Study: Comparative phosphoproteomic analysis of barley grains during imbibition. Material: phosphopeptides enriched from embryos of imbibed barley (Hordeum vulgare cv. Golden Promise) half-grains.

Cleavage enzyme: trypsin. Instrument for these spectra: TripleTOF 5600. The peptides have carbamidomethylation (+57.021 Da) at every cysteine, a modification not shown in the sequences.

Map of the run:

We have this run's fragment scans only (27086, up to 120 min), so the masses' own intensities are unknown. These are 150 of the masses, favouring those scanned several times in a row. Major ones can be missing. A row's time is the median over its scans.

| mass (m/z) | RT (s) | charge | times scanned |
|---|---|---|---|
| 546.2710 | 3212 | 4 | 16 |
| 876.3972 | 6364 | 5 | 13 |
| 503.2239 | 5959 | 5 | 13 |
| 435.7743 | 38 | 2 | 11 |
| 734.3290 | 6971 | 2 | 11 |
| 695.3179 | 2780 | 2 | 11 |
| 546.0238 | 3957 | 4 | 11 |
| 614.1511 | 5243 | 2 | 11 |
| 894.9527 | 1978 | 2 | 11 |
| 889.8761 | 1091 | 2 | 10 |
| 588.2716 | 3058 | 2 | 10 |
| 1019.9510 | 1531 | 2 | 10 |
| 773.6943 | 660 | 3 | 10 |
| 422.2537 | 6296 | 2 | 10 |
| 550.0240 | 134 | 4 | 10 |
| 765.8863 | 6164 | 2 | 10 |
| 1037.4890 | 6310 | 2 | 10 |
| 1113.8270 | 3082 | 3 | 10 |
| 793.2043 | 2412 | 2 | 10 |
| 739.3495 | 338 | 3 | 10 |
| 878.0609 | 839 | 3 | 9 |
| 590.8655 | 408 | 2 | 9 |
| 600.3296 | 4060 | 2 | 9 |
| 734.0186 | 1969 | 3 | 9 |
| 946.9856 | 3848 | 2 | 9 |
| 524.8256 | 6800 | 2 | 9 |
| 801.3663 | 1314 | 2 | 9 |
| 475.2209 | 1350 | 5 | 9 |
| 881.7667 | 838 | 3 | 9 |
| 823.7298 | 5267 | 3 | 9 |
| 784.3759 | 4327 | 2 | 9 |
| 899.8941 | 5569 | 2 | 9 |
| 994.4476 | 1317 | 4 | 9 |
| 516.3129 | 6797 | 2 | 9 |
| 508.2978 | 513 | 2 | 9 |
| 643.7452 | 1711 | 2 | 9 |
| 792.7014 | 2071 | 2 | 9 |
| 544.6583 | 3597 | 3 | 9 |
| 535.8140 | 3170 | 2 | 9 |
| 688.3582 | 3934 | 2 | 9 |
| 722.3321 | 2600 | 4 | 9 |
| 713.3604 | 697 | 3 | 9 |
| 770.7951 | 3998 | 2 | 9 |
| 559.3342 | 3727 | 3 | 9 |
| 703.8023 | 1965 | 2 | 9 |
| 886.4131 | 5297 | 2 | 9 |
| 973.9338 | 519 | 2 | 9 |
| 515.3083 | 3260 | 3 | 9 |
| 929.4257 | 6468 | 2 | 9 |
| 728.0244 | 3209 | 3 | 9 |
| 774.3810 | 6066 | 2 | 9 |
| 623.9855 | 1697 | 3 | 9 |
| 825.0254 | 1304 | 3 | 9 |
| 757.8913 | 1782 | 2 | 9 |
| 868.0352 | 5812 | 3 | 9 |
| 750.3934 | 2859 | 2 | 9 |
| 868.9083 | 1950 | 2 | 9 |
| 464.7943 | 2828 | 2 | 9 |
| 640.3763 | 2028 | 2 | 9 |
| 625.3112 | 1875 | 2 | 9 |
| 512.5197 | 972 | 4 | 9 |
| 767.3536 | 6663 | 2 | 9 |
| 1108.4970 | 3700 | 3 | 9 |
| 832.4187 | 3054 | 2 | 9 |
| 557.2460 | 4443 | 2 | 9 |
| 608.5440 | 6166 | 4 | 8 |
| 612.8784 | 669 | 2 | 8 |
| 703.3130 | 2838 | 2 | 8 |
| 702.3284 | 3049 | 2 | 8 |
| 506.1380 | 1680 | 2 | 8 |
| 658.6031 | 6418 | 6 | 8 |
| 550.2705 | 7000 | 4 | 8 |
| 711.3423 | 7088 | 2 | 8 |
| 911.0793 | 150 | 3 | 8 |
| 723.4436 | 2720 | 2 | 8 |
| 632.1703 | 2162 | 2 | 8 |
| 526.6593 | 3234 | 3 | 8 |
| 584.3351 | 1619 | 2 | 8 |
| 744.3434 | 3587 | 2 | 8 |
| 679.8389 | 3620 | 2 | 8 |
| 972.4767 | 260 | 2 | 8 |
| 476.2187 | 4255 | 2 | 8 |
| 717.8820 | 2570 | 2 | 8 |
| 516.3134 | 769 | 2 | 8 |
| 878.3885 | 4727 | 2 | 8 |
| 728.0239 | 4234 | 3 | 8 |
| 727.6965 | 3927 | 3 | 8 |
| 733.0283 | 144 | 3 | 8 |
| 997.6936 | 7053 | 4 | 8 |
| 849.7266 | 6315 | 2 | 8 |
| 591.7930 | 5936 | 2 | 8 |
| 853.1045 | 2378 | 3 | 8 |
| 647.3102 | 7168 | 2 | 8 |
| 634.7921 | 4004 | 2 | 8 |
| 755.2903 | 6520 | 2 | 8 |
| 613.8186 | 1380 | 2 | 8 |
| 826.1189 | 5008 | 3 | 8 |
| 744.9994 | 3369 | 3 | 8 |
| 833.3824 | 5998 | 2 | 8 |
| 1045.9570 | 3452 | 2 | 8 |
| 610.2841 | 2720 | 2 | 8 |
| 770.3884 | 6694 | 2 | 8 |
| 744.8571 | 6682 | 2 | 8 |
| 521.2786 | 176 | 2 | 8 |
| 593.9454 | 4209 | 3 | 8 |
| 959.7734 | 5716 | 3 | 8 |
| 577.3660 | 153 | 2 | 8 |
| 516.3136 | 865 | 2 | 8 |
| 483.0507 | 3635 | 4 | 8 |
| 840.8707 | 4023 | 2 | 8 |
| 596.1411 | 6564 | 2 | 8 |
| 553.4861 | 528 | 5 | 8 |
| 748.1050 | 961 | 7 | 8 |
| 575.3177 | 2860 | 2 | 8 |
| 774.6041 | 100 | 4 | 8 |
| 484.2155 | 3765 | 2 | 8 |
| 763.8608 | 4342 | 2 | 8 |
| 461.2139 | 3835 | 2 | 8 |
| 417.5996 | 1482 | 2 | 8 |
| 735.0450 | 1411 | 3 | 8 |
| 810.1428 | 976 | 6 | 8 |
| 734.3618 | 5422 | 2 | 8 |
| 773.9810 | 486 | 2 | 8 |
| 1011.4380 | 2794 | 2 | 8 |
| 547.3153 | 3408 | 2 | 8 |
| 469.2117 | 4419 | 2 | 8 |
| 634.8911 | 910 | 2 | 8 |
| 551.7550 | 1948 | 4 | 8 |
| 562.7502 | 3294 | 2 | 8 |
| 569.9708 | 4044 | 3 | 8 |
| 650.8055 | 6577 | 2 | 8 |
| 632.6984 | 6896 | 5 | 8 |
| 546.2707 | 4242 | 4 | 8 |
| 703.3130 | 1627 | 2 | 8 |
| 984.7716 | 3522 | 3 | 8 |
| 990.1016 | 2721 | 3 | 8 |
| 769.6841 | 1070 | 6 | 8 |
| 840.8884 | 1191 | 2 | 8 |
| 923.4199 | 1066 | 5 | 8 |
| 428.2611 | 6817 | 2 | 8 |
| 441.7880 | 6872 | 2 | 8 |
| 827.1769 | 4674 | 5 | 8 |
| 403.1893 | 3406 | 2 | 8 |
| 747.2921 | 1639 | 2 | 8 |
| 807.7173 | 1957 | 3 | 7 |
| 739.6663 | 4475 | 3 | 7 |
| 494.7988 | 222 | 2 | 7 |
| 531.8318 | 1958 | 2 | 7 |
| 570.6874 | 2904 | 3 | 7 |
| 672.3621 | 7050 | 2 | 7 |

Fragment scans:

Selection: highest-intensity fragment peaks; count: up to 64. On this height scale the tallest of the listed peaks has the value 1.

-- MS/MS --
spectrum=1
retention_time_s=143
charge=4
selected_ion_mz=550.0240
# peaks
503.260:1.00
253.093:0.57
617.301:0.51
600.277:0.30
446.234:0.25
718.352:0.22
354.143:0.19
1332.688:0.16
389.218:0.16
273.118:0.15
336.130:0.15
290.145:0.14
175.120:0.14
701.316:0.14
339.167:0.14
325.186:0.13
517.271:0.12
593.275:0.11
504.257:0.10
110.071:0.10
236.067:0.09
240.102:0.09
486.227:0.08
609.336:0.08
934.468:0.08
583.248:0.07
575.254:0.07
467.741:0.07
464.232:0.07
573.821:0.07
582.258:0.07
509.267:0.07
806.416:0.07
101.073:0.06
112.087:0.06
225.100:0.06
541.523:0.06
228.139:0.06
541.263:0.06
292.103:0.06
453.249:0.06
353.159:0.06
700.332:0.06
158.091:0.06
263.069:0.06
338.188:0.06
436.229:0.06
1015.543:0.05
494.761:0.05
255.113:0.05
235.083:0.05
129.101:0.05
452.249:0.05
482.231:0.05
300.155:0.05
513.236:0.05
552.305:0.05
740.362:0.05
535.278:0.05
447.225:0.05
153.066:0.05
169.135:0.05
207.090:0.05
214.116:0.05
Candidate peptides: {"DHTKPVQQVLADM[+15.9949]TNGGVDR": 0.99}
Labelled peaks: 503.26: y5 | 253.09: b2 | 617.30: y6 | 600.28: y6-NH3 | 446.23: y4 | 718.35: y7 | 354.14: b3 | 1332.69: b12 | 389.22: y3 | 273.12: y2-NH3 | 336.13: b3-H2O | 290.15: y2 | 175.12: y1 | 701.32: y7-NH3 | 325.19: internal PVQ | 517.27: b9++ | 110.07: imm H | 486.23: y5-NH3 | 609.34: b11++ | 934.47: b8 | 467.74: b8++ | 464.23: b4-H2O | 573.82: b10++ | 806.42: b7 | 112.09: imm R-NH3 | 225.10: a2 | 453.25: internal PVQQ | 700.33: y7-H2O | 158.09: y1-NH3 | 263.07: internal DM[+15.9949] | 1015.54: b9-H2O | 235.08: b2-H2O | 482.23: b4 | 300.16: internal LAD | 740.36: b13++

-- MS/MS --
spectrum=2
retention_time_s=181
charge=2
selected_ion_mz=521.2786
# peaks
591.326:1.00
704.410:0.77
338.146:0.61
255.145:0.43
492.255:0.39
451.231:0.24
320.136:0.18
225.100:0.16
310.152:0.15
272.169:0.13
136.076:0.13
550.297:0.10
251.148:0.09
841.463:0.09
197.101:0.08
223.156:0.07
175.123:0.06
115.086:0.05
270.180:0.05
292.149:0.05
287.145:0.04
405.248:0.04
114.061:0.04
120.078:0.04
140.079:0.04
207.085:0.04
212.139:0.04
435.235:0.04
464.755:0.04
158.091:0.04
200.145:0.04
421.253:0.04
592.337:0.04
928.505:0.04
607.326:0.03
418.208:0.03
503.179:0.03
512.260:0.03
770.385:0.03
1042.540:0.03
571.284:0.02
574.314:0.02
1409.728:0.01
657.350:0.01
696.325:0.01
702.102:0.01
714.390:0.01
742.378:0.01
Candidate peptides: {"[+42.0106]-ASHIVGYPR": 0.99}
Labelled peaks: 591.33: y5 | 704.41: y6 | 338.15: b3 | 255.15: y2-NH3 | 492.26: y4 | 451.23: b4 | 320.14: b3-H2O | 225.10: internal SH | 310.15: a3 | 272.17: y2 | 136.08: imm Y | 550.30: b5 | 841.46: y7 | 270.18: internal IVG | 435.24: y3 | 464.76: y8++ | 158.09: y1-NH3 | 928.51: y8 | 607.33: b6 | 418.21: y3-NH3 | 770.39: b7

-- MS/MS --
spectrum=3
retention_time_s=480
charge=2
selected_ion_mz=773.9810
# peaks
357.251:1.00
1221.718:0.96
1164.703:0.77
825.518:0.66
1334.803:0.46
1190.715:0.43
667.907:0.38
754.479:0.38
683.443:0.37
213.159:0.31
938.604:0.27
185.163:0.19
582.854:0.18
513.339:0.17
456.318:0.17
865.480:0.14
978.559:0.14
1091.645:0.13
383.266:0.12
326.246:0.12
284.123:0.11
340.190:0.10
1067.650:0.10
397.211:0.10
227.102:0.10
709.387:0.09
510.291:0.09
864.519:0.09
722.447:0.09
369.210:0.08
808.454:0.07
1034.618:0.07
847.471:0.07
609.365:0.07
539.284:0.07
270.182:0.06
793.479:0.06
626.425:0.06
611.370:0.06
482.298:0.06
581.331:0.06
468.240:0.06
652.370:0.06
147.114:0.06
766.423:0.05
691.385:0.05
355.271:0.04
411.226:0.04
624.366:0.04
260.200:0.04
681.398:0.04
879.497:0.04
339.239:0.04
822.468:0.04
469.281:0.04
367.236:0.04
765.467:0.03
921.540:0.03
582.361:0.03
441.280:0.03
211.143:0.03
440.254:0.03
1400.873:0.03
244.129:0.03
Candidate peptides: {"VILGPELAAGLGVPLK": 0.99}
Labelled peaks: 357.25: y3 | 1221.72: y13 | 1164.70: y12 | 825.52: y9 | 1334.80: y14 | 1190.72: b13 | 667.91: y14++ | 754.48: y8 | 683.44: y7 | 213.16: b2 | 938.60: y10 | 185.16: a2 | 582.85: y12++ | 513.34: y5 | 456.32: y4 | 1091.65: b12 | 383.27: b4 | 326.25: b3 | 284.12: internal GPE | 1067.65: y11 | 397.21: internal LGPE | 227.10: internal PE | 864.52: b9 | 722.45: b7 | 1034.62: b11 | 609.37: b6 | 539.28: internal PELAAG | 270.18: internal LGV | 793.48: b8 | 626.43: y6 | 611.37: y13++ | 147.11: y1 | 355.27: a4 | 411.23: internal PELA | 260.20: y2 | 339.24: y3-H2O | 367.24: internal LGVP | 765.47: prec-NH3++ | 921.54: b10 | 211.14: internal PL | 1400.87: b15

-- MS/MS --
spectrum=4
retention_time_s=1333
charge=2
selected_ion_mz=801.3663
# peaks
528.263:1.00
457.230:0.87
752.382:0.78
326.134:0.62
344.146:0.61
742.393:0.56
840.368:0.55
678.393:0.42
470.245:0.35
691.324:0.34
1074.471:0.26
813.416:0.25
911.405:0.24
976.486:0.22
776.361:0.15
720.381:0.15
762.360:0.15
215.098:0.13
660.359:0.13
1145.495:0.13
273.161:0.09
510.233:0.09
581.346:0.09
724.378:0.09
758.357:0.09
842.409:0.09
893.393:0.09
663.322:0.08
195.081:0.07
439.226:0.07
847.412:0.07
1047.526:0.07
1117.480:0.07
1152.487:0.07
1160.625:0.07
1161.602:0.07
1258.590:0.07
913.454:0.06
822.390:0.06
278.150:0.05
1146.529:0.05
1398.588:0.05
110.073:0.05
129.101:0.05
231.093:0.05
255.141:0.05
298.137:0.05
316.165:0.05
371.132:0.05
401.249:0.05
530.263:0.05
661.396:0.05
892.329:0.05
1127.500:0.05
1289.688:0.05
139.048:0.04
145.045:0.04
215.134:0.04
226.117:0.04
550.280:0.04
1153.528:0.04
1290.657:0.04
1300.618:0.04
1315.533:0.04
Candidate peptides: {"[+42.0106]-ATELAYAPPM[+15.9949]KS[+79.9663]GK": 0.99}
Labelled peaks: 528.26: b5 | 457.23: b4 | 752.38: prec-H3PO4++ | 326.13: b3-H2O | 344.15: b3 | 742.39: y7-H3PO4 | 840.37: y7 | 470.25: internal PPM[+15.9949]K | 691.32: b6 | 1074.47: y9 | 813.42: y8-H3PO4 | 911.41: y8 | 976.49: y9-H3PO4 | 762.36: b7 | 1145.50: y10 | 893.39: y8-H2O | 439.23: b4-H2O | 847.41: y8-CH4SO | 1047.53: y10-H3PO4 | 1160.63: y11-H3PO4 | 1258.59: y11 | 1398.59: b12 | 129.10: y1-H2O | 371.13: y3 | 401.25: y4-H3PO4 | 1127.50: y10-H2O | 1300.62: b12-H3PO4

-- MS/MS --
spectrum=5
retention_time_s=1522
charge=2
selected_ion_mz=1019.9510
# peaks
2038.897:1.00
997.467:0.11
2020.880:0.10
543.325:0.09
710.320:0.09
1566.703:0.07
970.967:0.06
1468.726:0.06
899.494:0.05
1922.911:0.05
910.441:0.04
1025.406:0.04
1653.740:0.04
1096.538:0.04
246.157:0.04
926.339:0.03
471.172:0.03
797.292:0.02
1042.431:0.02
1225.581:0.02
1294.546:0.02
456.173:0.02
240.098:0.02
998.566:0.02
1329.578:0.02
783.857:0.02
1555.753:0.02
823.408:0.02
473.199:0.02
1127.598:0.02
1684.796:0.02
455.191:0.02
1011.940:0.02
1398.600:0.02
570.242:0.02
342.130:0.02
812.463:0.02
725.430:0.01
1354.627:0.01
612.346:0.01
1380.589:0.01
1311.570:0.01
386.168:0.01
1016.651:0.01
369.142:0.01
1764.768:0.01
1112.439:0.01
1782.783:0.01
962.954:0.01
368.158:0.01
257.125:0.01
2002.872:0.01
Candidate peptides: {"QQESPDEEVSSLS[+79.9663]PTVAR": 0.99}
Labelled peaks: 2038.90: prec | 997.47: y9 | 543.33: y5 | 710.32: y6 | 1566.70: y14 | 970.97: prec-H3PO4++ | 1468.73: y14-H3PO4 | 899.49: y9-H3PO4 | 910.44: y8 | 1025.41: b9-NH3 | 1653.74: y15 | 1096.54: y10 | 246.16: y2 | 926.34: b8-NH3 | 471.17: internal PDEE | 797.29: b7-NH3 | 1042.43: b9 | 1225.58: y11 | 456.17: b4-NH3 | 240.10: b2-NH3 | 998.57: y10-H3PO4 | 1329.58: b12 | 783.86: y14++ | 1555.75: y15-H3PO4 | 823.41: y7 | 473.20: b4 | 1127.60: y11-H3PO4 | 1684.80: y16-H3PO4 | 455.19: b4-H2O | 1398.60: b13-H3PO4 | 570.24: internal PDEEV | 342.13: internal PDE | 812.46: y8-H3PO4 | 725.43: y7-H3PO4 | 1354.63: y12 | 612.35: y6-H3PO4 | 1311.57: b12-H2O | 386.17: b3 | 369.14: b3-NH3 | 1764.77: y16-H2O | 1112.44: b10-NH3 | 1782.78: y16 | 368.16: b3-H2O | 257.13: b2

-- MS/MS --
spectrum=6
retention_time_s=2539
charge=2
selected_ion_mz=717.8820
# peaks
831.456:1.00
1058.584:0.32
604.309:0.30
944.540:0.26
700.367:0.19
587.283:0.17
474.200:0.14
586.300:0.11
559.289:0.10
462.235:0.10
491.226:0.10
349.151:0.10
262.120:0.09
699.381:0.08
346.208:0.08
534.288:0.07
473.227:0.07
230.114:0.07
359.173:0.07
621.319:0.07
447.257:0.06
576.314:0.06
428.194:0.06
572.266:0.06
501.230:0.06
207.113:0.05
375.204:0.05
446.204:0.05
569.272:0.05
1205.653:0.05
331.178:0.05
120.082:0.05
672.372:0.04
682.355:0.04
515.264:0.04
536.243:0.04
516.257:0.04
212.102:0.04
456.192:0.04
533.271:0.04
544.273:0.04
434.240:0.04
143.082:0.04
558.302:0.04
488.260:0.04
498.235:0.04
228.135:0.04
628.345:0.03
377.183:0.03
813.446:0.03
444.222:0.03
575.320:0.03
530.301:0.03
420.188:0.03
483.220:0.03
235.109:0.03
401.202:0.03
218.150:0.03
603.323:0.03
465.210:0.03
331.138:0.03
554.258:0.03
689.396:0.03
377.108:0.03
Candidate peptides: {"AASFNIIPSSTGAAK": 0.99}
Labelled peaks: 831.46: y9 | 1058.58: y11 | 604.31: b6 | 944.54: y10 | 700.37: b7-NH3 | 587.28: b6-NH3 | 474.20: b5-NH3 | 586.30: b6-H2O | 462.24: internal SFNI | 491.23: b5 | 349.15: internal SFN | 262.12: internal FN | 699.38: b7-H2O | 346.21: y4 | 534.29: y6 | 230.11: b3 | 359.17: b4-H2O | 621.32: y7 | 447.26: y5 | 576.31: a6 | 501.23: internal PSSTGA | 207.11: internal SF-CO | 375.20: internal FNI | 1205.65: y12 | 120.08: imm F | 212.10: b3-H2O | 143.08: b2 | 228.14: internal NI | 377.18: b4 | 813.45: y9-H2O | 420.19: internal ASFN | 235.11: internal SF | 218.15: y2 | 331.14: internal SFN-H2O

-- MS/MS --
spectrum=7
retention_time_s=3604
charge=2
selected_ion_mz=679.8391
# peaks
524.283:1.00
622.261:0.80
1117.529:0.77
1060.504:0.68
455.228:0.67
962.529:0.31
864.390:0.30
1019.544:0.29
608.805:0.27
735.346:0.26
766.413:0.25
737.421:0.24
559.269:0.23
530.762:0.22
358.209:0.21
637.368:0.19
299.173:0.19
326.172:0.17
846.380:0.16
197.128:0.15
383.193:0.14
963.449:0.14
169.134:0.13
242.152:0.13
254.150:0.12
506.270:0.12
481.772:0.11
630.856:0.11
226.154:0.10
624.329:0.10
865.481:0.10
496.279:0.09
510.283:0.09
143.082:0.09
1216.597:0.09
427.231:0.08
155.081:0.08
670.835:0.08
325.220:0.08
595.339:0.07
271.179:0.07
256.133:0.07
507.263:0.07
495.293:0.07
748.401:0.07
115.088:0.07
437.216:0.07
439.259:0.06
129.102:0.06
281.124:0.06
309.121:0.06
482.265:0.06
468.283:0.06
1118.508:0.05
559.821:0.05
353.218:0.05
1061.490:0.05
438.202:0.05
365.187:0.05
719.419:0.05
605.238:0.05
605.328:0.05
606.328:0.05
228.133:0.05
Candidate peptides: {"AAVGPVEIPS[+79.9663]PNK": 0.99}
Labelled peaks: 524.28: y5-H3PO4 | 622.26: y5 | 1117.53: y10 | 1060.50: y9 | 962.53: y9-H3PO4 | 864.39: y7 | 1019.54: y10-H3PO4 | 608.81: y11++ | 735.35: y6 | 766.41: y7-H3PO4 | 737.42: b8 | 559.27: y10++ | 530.76: y9++ | 358.21: y3 | 637.37: y6-H3PO4 | 299.17: b4 | 326.17: internal PVE | 846.38: y7-H2O | 197.13: internal PV | 383.19: internal GPVE | 963.45: y8 | 169.13: internal PV-CO | 242.15: b3 | 254.15: internal VGP | 481.77: y9-H3PO4++ | 630.86: prec-H3PO4++ | 624.33: b7 | 865.48: y8-H3PO4 | 510.28: y10-H3PO4++ | 143.08: b2 | 1216.60: y11 | 427.23: y4-H3PO4 | 155.08: internal GP | 670.84: prec-H2O++ | 595.34: y12-H3PO4++ | 271.18: a4 | 495.29: b6 | 115.09: a2 | 439.26: internal PVEI | 129.10: y1-H2O | 559.82: y11-H3PO4++ | 353.22: internal VGPV | 719.42: b8-H2O | 605.24: y5-NH3 | 606.33: b7-H2O | 228.13: internal AVG

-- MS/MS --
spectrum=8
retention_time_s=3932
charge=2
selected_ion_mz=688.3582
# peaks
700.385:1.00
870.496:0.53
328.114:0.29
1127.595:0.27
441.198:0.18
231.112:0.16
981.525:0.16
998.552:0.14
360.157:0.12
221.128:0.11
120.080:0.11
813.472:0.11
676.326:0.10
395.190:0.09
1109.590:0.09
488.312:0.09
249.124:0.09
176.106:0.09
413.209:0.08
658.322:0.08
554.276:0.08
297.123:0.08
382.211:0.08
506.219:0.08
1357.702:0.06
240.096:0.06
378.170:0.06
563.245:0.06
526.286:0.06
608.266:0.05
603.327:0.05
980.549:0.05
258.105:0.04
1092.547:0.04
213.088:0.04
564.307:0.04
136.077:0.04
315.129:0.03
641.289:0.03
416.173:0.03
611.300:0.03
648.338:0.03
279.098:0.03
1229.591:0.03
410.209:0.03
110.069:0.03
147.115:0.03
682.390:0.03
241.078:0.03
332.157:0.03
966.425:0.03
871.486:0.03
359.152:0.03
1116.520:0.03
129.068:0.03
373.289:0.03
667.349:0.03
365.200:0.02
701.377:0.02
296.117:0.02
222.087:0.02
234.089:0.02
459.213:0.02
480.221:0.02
Candidate peptides: {"FTEQGLPDDLIK": 0.99}
Labelled peaks: 700.39: y6 | 870.50: y8 | 328.11: internal PDD | 1127.60: y10 | 441.20: internal LPDD | 231.11: b2-H2O | 981.53: y9-NH3 | 998.55: y9 | 360.16: b3-H2O | 221.13: a2 | 120.08: imm F | 813.47: y7 | 676.33: b6 | 1109.59: y10-H2O | 488.31: y4 | 249.12: b2 | 658.32: b6-H2O | 506.22: b4 | 378.17: b3 | 563.25: b5 | 603.33: y5 | 980.55: y9-H2O | 213.09: internal PD | 564.31: y10++ | 315.13: internal EQG | 648.34: a6 | 1229.59: b11 | 147.12: y1 | 682.39: y6-H2O | 1116.52: b10

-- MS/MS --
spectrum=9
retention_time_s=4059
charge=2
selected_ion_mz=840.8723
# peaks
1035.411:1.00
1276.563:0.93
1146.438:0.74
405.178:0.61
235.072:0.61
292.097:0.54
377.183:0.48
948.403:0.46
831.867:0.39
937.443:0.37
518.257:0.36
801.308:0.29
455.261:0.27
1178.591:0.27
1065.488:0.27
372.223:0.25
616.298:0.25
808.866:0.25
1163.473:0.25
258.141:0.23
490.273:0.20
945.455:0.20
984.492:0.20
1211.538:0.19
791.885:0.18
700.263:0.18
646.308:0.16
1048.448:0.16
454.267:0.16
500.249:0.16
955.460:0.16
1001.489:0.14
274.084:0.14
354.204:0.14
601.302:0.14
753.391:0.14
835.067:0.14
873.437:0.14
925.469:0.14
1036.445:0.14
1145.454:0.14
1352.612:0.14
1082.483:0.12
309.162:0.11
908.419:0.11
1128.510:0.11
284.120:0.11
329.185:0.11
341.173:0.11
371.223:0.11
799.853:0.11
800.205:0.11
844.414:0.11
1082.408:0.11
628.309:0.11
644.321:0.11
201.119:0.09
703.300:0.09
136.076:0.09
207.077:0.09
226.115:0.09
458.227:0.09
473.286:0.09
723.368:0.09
Candidate peptides: {"M[+15.9949]SGLLQSFTM[+15.9949]T[+79.9663]PQK": 0.98}
Labelled peaks: 1035.41: y8 | 1276.56: y10 | 1146.44: y9-NH3 | 405.18: b4 | 235.07: b2 | 292.10: b3 | 377.18: a4 | 948.40: y7 | 831.87: prec-H2O++ | 937.44: y8-H3PO4 | 518.26: b5 | 801.31: y6 | 455.26: y4-H3PO4 | 1178.59: y10-H3PO4 | 1065.49: y9-H3PO4 | 372.22: y3 | 808.87: prec-CH4SO++ | 1163.47: y9 | 258.14: y2-NH3 | 1211.54: b11-H3PO4 | 791.89: prec-H3PO4++ | 700.26: y5 | 646.31: b6 | 500.25: b5-H2O | 274.08: b3-H2O | 1145.45: y9-H2O | 1128.51: b10 | 628.31: b6-H2O | 207.08: a2 | 226.12: internal PQ

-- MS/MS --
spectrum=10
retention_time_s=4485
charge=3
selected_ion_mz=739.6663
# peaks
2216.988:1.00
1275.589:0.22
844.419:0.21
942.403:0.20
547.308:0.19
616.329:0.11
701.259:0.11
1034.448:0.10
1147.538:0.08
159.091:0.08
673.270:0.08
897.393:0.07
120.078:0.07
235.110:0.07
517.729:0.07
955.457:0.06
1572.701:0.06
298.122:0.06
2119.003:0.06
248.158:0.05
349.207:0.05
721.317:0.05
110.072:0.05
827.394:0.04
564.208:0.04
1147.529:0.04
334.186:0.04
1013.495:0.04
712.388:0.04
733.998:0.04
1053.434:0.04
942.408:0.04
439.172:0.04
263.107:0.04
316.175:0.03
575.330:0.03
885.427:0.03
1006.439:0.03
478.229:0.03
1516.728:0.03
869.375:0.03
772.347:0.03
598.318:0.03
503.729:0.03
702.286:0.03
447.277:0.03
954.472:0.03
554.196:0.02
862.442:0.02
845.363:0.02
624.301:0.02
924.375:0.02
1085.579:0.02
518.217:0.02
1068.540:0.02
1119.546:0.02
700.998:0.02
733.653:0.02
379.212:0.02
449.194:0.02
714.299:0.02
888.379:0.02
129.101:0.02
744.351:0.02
Candidate peptides: {"FDWDHPVHLQPMS[+79.9663]PTTTK": 0.99}
Labelled peaks: 2216.99: prec | 1275.59: b10 | 844.42: y8-H3PO4 | 942.40: y8 | 547.31: y5 | 616.33: y6-H3PO4 | 701.26: b5 | 1034.45: b8 | 159.09: imm W | 673.27: a5 | 897.39: b7 | 120.08: imm F | 235.11: a2 | 517.73: b8++ | 1572.70: b13-H3PO4 | 248.16: y2 | 349.21: y3 | 110.07: imm H | 827.39: y14++ | 564.21: b4 | 1147.53: b9 | 334.19: internal HPV | 734.00: prec-NH3+++ | 1053.43: y9-NH3 | 439.17: internal WDH | 263.11: b2 | 575.33: internal PVHLQ | 1516.73: y13 | 554.20: internal DWDH | 845.36: y7 | 924.38: y8-H2O | 1085.58: y10-H3PO4 | 733.65: prec-H2O+++ | 449.19: b7++ | 714.30: y6 | 129.10: y1-H2O

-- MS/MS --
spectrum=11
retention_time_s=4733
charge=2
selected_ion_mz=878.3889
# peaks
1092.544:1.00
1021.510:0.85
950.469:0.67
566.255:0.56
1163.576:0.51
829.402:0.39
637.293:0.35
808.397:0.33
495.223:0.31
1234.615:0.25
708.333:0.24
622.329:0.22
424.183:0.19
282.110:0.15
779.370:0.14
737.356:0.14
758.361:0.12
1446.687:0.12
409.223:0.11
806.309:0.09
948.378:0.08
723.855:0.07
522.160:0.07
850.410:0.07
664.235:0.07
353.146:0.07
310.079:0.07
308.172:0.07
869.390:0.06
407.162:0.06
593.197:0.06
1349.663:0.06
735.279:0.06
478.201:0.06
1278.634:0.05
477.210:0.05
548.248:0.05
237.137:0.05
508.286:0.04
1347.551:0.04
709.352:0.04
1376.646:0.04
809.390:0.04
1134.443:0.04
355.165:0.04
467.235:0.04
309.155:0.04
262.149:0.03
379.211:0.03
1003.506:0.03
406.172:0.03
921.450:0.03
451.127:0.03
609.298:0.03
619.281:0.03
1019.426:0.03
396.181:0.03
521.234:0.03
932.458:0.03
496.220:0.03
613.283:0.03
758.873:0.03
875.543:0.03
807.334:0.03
Candidate peptides: {"AAS[+79.9663]PDAAAAAAADNVFSR": 0.99}
Labelled peaks: 1092.54: y11 | 1021.51: y10 | 950.47: y9 | 566.26: b7-H3PO4 | 1163.58: y12 | 829.40: prec-H3PO4++ | 637.29: b8-H3PO4 | 808.40: y7 | 495.22: b6-H3PO4 | 1234.62: y13 | 708.33: b9-H3PO4 | 622.33: y5 | 424.18: b5-H3PO4 | 779.37: b10-H3PO4 | 737.36: y6 | 758.36: y16-H3PO4++ | 1446.69: y15 | 409.22: y3 | 806.31: b9 | 948.38: b11 | 723.86: y15++ | 522.16: b5 | 850.41: b11-H3PO4 | 664.24: b7 | 310.08: b3 | 869.39: prec-H2O++ | 593.20: b6 | 1349.66: y14 | 735.28: b8 | 508.29: y4 | 1347.55: b15 | 1134.44: b13 | 309.16: b4-H3PO4 | 262.15: y2 | 1003.51: y10-H2O | 921.45: b12-H3PO4 | 609.30: y13-NH3++ | 1019.43: b12 | 932.46: y9-H2O

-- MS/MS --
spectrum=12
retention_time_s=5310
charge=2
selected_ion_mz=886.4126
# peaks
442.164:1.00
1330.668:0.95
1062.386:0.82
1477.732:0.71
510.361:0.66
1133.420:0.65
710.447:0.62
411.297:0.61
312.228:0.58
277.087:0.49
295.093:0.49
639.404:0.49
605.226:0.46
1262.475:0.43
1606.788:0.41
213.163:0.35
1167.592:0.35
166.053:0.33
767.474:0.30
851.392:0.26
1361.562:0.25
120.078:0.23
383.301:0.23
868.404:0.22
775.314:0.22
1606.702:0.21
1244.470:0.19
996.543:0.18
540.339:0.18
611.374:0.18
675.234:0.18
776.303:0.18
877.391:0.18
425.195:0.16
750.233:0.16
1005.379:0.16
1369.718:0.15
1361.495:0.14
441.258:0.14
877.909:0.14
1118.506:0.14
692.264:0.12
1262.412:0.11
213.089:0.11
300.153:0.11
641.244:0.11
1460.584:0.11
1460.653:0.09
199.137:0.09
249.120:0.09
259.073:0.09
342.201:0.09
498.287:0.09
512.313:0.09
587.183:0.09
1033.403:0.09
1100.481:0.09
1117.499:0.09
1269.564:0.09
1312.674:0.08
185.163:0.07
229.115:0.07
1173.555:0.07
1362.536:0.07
Candidate peptides: {"IVVVVEAGNDGNYFEM[+15.9949]": 0.99}
Labelled peaks: 442.16: y3 | 1330.67: b13 | 1062.39: y9 | 1477.73: b14 | 510.36: b5 | 1133.42: y10 | 710.45: b7 | 411.30: b4 | 312.23: b3 | 277.09: y2-H2O | 295.09: y2 | 639.40: b6 | 605.23: y4 | 1262.48: y11 | 1606.79: b15 | 213.16: b2 | 1167.59: b12 | 166.05: y1 | 767.47: b8 | 120.08: imm F | 383.30: a4 | 1244.47: y11-H2O | 996.54: b10 | 776.30: y6 | 1005.38: y8 | 877.91: prec-NH3++ | 300.15: internal VEA | 1460.58: y13 | 1312.67: b13-H2O | 185.16: a2

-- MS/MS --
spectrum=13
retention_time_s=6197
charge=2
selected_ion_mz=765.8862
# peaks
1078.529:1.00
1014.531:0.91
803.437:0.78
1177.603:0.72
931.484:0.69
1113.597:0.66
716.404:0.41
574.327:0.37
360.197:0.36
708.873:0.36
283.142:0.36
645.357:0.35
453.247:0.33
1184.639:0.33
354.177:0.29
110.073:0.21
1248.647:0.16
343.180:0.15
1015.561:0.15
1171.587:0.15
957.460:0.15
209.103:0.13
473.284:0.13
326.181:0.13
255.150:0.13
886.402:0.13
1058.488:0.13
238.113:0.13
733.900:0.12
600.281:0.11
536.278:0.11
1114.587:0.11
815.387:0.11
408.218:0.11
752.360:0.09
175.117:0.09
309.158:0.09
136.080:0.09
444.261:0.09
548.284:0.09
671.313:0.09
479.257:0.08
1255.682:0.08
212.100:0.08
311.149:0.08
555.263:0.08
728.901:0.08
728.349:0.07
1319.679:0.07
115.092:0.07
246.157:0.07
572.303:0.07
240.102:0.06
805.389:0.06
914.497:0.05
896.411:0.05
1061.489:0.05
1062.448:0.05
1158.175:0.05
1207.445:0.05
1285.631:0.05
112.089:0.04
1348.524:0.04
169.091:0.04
Candidate peptides: {"GGPAAVM[+15.9949]QSAATLNAR": 0.99}
Labelled peaks: 1078.53: y10 | 1014.53: y10-CH4SO | 803.44: y8 | 1177.60: y11 | 931.48: y9 | 1113.60: y11-CH4SO | 716.40: y7 | 574.33: y5 | 360.20: y3 | 708.87: y14++ | 283.14: b4 | 645.36: y6 | 453.25: b6 | 1184.64: y12-CH4SO | 354.18: b5 | 1248.65: y12 | 1171.59: b13 | 957.46: b11 | 473.28: y4 | 326.18: a5 | 886.40: b10 | 1058.49: b12 | 600.28: b7 | 815.39: b9 | 175.12: y1 | 1255.68: y13-CH4SO | 212.10: b3 | 728.35: b8 | 1319.68: y13 | 246.16: y2 | 1061.49: y10-NH3 | 1285.63: b14

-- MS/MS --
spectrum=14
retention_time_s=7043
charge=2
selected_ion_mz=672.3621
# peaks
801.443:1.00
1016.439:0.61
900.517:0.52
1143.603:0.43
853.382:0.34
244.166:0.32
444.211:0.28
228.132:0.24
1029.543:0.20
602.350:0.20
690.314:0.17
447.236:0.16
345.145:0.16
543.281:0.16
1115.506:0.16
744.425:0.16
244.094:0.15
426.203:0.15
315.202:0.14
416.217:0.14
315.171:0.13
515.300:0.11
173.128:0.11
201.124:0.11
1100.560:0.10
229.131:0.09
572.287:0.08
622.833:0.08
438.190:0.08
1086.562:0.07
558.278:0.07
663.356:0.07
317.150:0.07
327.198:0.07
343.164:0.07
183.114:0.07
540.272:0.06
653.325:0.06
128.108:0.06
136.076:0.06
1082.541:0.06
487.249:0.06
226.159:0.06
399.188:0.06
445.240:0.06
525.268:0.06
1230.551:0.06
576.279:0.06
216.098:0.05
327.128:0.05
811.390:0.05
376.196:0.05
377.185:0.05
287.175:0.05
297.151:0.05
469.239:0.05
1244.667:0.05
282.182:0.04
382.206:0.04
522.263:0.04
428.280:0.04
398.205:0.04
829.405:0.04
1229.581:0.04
Candidate peptides: {"VTGGEVGAASSLAPK": 0.99}
Labelled peaks: 801.44: y9 | 900.52: y10 | 1143.60: y13 | 244.17: y2 | 444.21: b5 | 1029.54: y11 | 602.35: y6 | 543.28: b6 | 744.43: y8 | 244.09: internal GGE | 426.20: b5-H2O | 315.20: y3 | 416.22: a5 | 315.17: b4 | 173.13: a2 | 201.12: b2 | 1100.56: b13 | 622.83: y14++ | 1086.56: y12 | 663.36: prec-H2O++ | 343.16: internal GGEV | 183.11: b2-H2O | 653.33: b8-H2O | 1082.54: b13-H2O | 525.27: b6-H2O | 216.10: internal TGG | 811.39: b10-H2O | 297.15: b4-H2O | 1244.67: y14 | 282.18: internal LAP | 428.28: y4 | 829.41: b10

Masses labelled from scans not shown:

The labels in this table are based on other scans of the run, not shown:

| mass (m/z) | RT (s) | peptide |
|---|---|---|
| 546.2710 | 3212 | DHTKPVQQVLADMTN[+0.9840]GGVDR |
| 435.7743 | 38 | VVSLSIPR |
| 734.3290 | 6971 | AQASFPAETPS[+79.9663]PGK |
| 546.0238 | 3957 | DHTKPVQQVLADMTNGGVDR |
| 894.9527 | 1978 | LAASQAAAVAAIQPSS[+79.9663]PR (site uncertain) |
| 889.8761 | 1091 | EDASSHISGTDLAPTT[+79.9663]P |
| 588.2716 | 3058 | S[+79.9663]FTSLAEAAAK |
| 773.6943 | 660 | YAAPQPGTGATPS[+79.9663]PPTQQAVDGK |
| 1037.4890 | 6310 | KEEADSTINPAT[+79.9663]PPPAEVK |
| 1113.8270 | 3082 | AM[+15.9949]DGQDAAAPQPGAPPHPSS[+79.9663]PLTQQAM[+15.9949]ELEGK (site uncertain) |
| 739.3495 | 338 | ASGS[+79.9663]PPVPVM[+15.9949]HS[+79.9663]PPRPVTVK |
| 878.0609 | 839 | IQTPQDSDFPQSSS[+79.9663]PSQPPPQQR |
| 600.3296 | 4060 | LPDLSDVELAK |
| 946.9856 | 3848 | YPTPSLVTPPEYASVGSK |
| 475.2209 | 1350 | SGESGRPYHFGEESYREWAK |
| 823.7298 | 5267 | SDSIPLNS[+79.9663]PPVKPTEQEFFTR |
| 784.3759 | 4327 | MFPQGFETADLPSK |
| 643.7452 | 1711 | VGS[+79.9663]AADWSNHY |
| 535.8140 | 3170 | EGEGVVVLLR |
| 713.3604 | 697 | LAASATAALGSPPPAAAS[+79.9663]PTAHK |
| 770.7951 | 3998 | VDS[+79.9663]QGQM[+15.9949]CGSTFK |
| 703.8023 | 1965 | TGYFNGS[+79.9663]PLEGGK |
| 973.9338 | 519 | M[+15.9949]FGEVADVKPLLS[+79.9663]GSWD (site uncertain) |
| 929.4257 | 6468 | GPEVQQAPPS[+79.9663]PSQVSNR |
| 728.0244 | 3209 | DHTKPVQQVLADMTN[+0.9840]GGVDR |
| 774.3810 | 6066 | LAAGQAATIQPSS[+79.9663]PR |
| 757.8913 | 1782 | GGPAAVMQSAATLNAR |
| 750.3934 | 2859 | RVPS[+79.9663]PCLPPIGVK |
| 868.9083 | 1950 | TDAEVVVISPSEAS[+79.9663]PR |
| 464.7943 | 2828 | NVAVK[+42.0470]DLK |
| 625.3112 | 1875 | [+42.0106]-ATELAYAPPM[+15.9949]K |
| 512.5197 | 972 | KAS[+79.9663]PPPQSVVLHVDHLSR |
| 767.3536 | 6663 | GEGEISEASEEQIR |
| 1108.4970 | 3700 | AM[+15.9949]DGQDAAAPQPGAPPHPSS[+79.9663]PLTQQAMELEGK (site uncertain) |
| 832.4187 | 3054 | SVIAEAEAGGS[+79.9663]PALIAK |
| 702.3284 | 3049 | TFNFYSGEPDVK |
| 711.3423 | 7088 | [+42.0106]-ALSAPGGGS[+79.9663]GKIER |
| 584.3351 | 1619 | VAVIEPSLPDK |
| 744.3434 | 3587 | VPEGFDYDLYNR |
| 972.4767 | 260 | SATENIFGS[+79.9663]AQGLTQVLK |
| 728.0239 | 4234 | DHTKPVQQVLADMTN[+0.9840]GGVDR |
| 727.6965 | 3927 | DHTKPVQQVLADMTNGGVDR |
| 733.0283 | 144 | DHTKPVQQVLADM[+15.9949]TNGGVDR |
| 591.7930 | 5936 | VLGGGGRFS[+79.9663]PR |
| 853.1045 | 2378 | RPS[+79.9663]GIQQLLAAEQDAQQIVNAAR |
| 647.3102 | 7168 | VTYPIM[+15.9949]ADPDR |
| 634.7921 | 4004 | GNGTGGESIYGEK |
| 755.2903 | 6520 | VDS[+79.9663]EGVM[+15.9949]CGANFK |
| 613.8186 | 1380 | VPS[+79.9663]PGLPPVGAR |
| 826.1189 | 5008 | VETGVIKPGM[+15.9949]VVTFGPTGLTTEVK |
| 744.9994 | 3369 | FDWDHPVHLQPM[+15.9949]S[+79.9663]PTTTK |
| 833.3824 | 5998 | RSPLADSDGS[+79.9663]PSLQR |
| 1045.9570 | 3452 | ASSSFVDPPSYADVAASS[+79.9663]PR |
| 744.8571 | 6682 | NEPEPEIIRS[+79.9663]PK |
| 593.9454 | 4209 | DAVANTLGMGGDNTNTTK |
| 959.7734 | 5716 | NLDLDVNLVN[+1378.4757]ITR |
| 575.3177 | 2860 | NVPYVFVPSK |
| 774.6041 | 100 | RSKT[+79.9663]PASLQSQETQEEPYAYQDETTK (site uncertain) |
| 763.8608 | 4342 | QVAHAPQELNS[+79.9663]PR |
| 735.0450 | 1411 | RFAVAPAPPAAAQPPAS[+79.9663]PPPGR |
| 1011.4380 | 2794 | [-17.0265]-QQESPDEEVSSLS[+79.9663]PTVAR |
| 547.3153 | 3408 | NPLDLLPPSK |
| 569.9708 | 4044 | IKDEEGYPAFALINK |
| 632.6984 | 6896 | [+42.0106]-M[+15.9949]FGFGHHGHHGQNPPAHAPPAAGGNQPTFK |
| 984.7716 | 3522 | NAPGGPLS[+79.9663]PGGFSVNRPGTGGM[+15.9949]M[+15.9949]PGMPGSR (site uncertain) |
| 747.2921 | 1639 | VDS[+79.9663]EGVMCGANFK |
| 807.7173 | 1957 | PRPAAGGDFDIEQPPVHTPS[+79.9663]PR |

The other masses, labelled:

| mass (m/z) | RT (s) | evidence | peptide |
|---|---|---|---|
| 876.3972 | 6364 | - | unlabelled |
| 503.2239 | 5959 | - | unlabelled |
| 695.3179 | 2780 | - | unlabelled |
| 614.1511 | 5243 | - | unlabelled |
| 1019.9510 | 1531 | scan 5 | QQESPDEEVSSLS[+79.9663]PTVAR |
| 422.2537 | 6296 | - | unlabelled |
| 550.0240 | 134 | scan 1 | DHTKPVQQVLADM[+15.9949]TNGGVDR |
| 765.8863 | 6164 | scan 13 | GGPAAVM[+15.9949]QSAATLNAR |
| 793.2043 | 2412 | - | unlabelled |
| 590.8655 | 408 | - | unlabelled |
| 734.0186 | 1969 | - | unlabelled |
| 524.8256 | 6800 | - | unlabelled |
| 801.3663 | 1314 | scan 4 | [+42.0106]-ATELAYAPPM[+15.9949]KS[+79.9663]GK |
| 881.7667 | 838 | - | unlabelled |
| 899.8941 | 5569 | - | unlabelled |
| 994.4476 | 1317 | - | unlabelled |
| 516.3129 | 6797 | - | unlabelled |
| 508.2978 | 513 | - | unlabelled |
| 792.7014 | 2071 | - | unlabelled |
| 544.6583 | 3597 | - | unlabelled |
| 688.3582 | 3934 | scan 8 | FTEQGLPDDLIK |
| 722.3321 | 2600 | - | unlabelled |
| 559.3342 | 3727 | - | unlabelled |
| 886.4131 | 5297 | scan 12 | IVVVVEAGNDGNYFEM[+15.9949] |
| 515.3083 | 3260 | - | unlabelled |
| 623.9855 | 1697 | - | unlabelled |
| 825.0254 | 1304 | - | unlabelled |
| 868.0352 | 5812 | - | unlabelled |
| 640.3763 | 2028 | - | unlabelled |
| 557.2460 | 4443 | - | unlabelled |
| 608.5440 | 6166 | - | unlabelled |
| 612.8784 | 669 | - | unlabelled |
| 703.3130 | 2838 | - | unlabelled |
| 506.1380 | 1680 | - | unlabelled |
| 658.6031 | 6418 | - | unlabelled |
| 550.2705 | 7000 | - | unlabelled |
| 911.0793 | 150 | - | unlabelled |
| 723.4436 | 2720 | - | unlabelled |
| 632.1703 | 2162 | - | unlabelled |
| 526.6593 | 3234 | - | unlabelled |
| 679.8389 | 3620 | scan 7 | AAVGPVEIPS[+79.9663]PNK |
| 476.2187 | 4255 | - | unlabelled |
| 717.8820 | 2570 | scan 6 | AASFNIIPSSTGAAK |
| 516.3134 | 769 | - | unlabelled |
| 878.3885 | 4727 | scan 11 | AAS[+79.9663]PDAAAAAAADNVFSR |
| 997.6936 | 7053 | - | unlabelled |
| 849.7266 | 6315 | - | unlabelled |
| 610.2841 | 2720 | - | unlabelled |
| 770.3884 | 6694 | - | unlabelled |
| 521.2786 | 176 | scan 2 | [+42.0106]-ASHIVGYPR |
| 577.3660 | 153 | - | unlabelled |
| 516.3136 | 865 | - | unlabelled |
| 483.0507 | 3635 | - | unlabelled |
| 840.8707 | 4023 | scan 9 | M[+15.9949]SGLLQSFTM[+15.9949]T[+79.9663]PQK |
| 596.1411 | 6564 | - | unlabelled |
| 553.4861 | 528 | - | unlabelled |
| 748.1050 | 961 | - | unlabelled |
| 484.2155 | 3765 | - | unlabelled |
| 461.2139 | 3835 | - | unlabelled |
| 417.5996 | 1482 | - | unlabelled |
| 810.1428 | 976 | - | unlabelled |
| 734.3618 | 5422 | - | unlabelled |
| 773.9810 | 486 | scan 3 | VILGPELAAGLGVPLK |
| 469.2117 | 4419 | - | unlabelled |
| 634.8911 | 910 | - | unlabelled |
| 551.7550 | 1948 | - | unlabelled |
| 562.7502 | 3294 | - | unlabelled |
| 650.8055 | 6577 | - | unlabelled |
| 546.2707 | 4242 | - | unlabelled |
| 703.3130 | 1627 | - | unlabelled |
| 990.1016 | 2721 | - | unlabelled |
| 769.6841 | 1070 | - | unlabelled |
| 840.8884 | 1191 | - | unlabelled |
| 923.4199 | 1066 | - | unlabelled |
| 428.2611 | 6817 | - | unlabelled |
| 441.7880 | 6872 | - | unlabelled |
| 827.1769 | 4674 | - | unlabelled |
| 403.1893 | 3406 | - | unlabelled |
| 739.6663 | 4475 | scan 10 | FDWDHPVHLQPMS[+79.9663]PTTTK |
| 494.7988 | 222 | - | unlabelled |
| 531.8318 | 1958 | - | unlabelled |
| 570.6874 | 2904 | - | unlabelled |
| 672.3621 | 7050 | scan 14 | VTGGEVGAASSLAPK |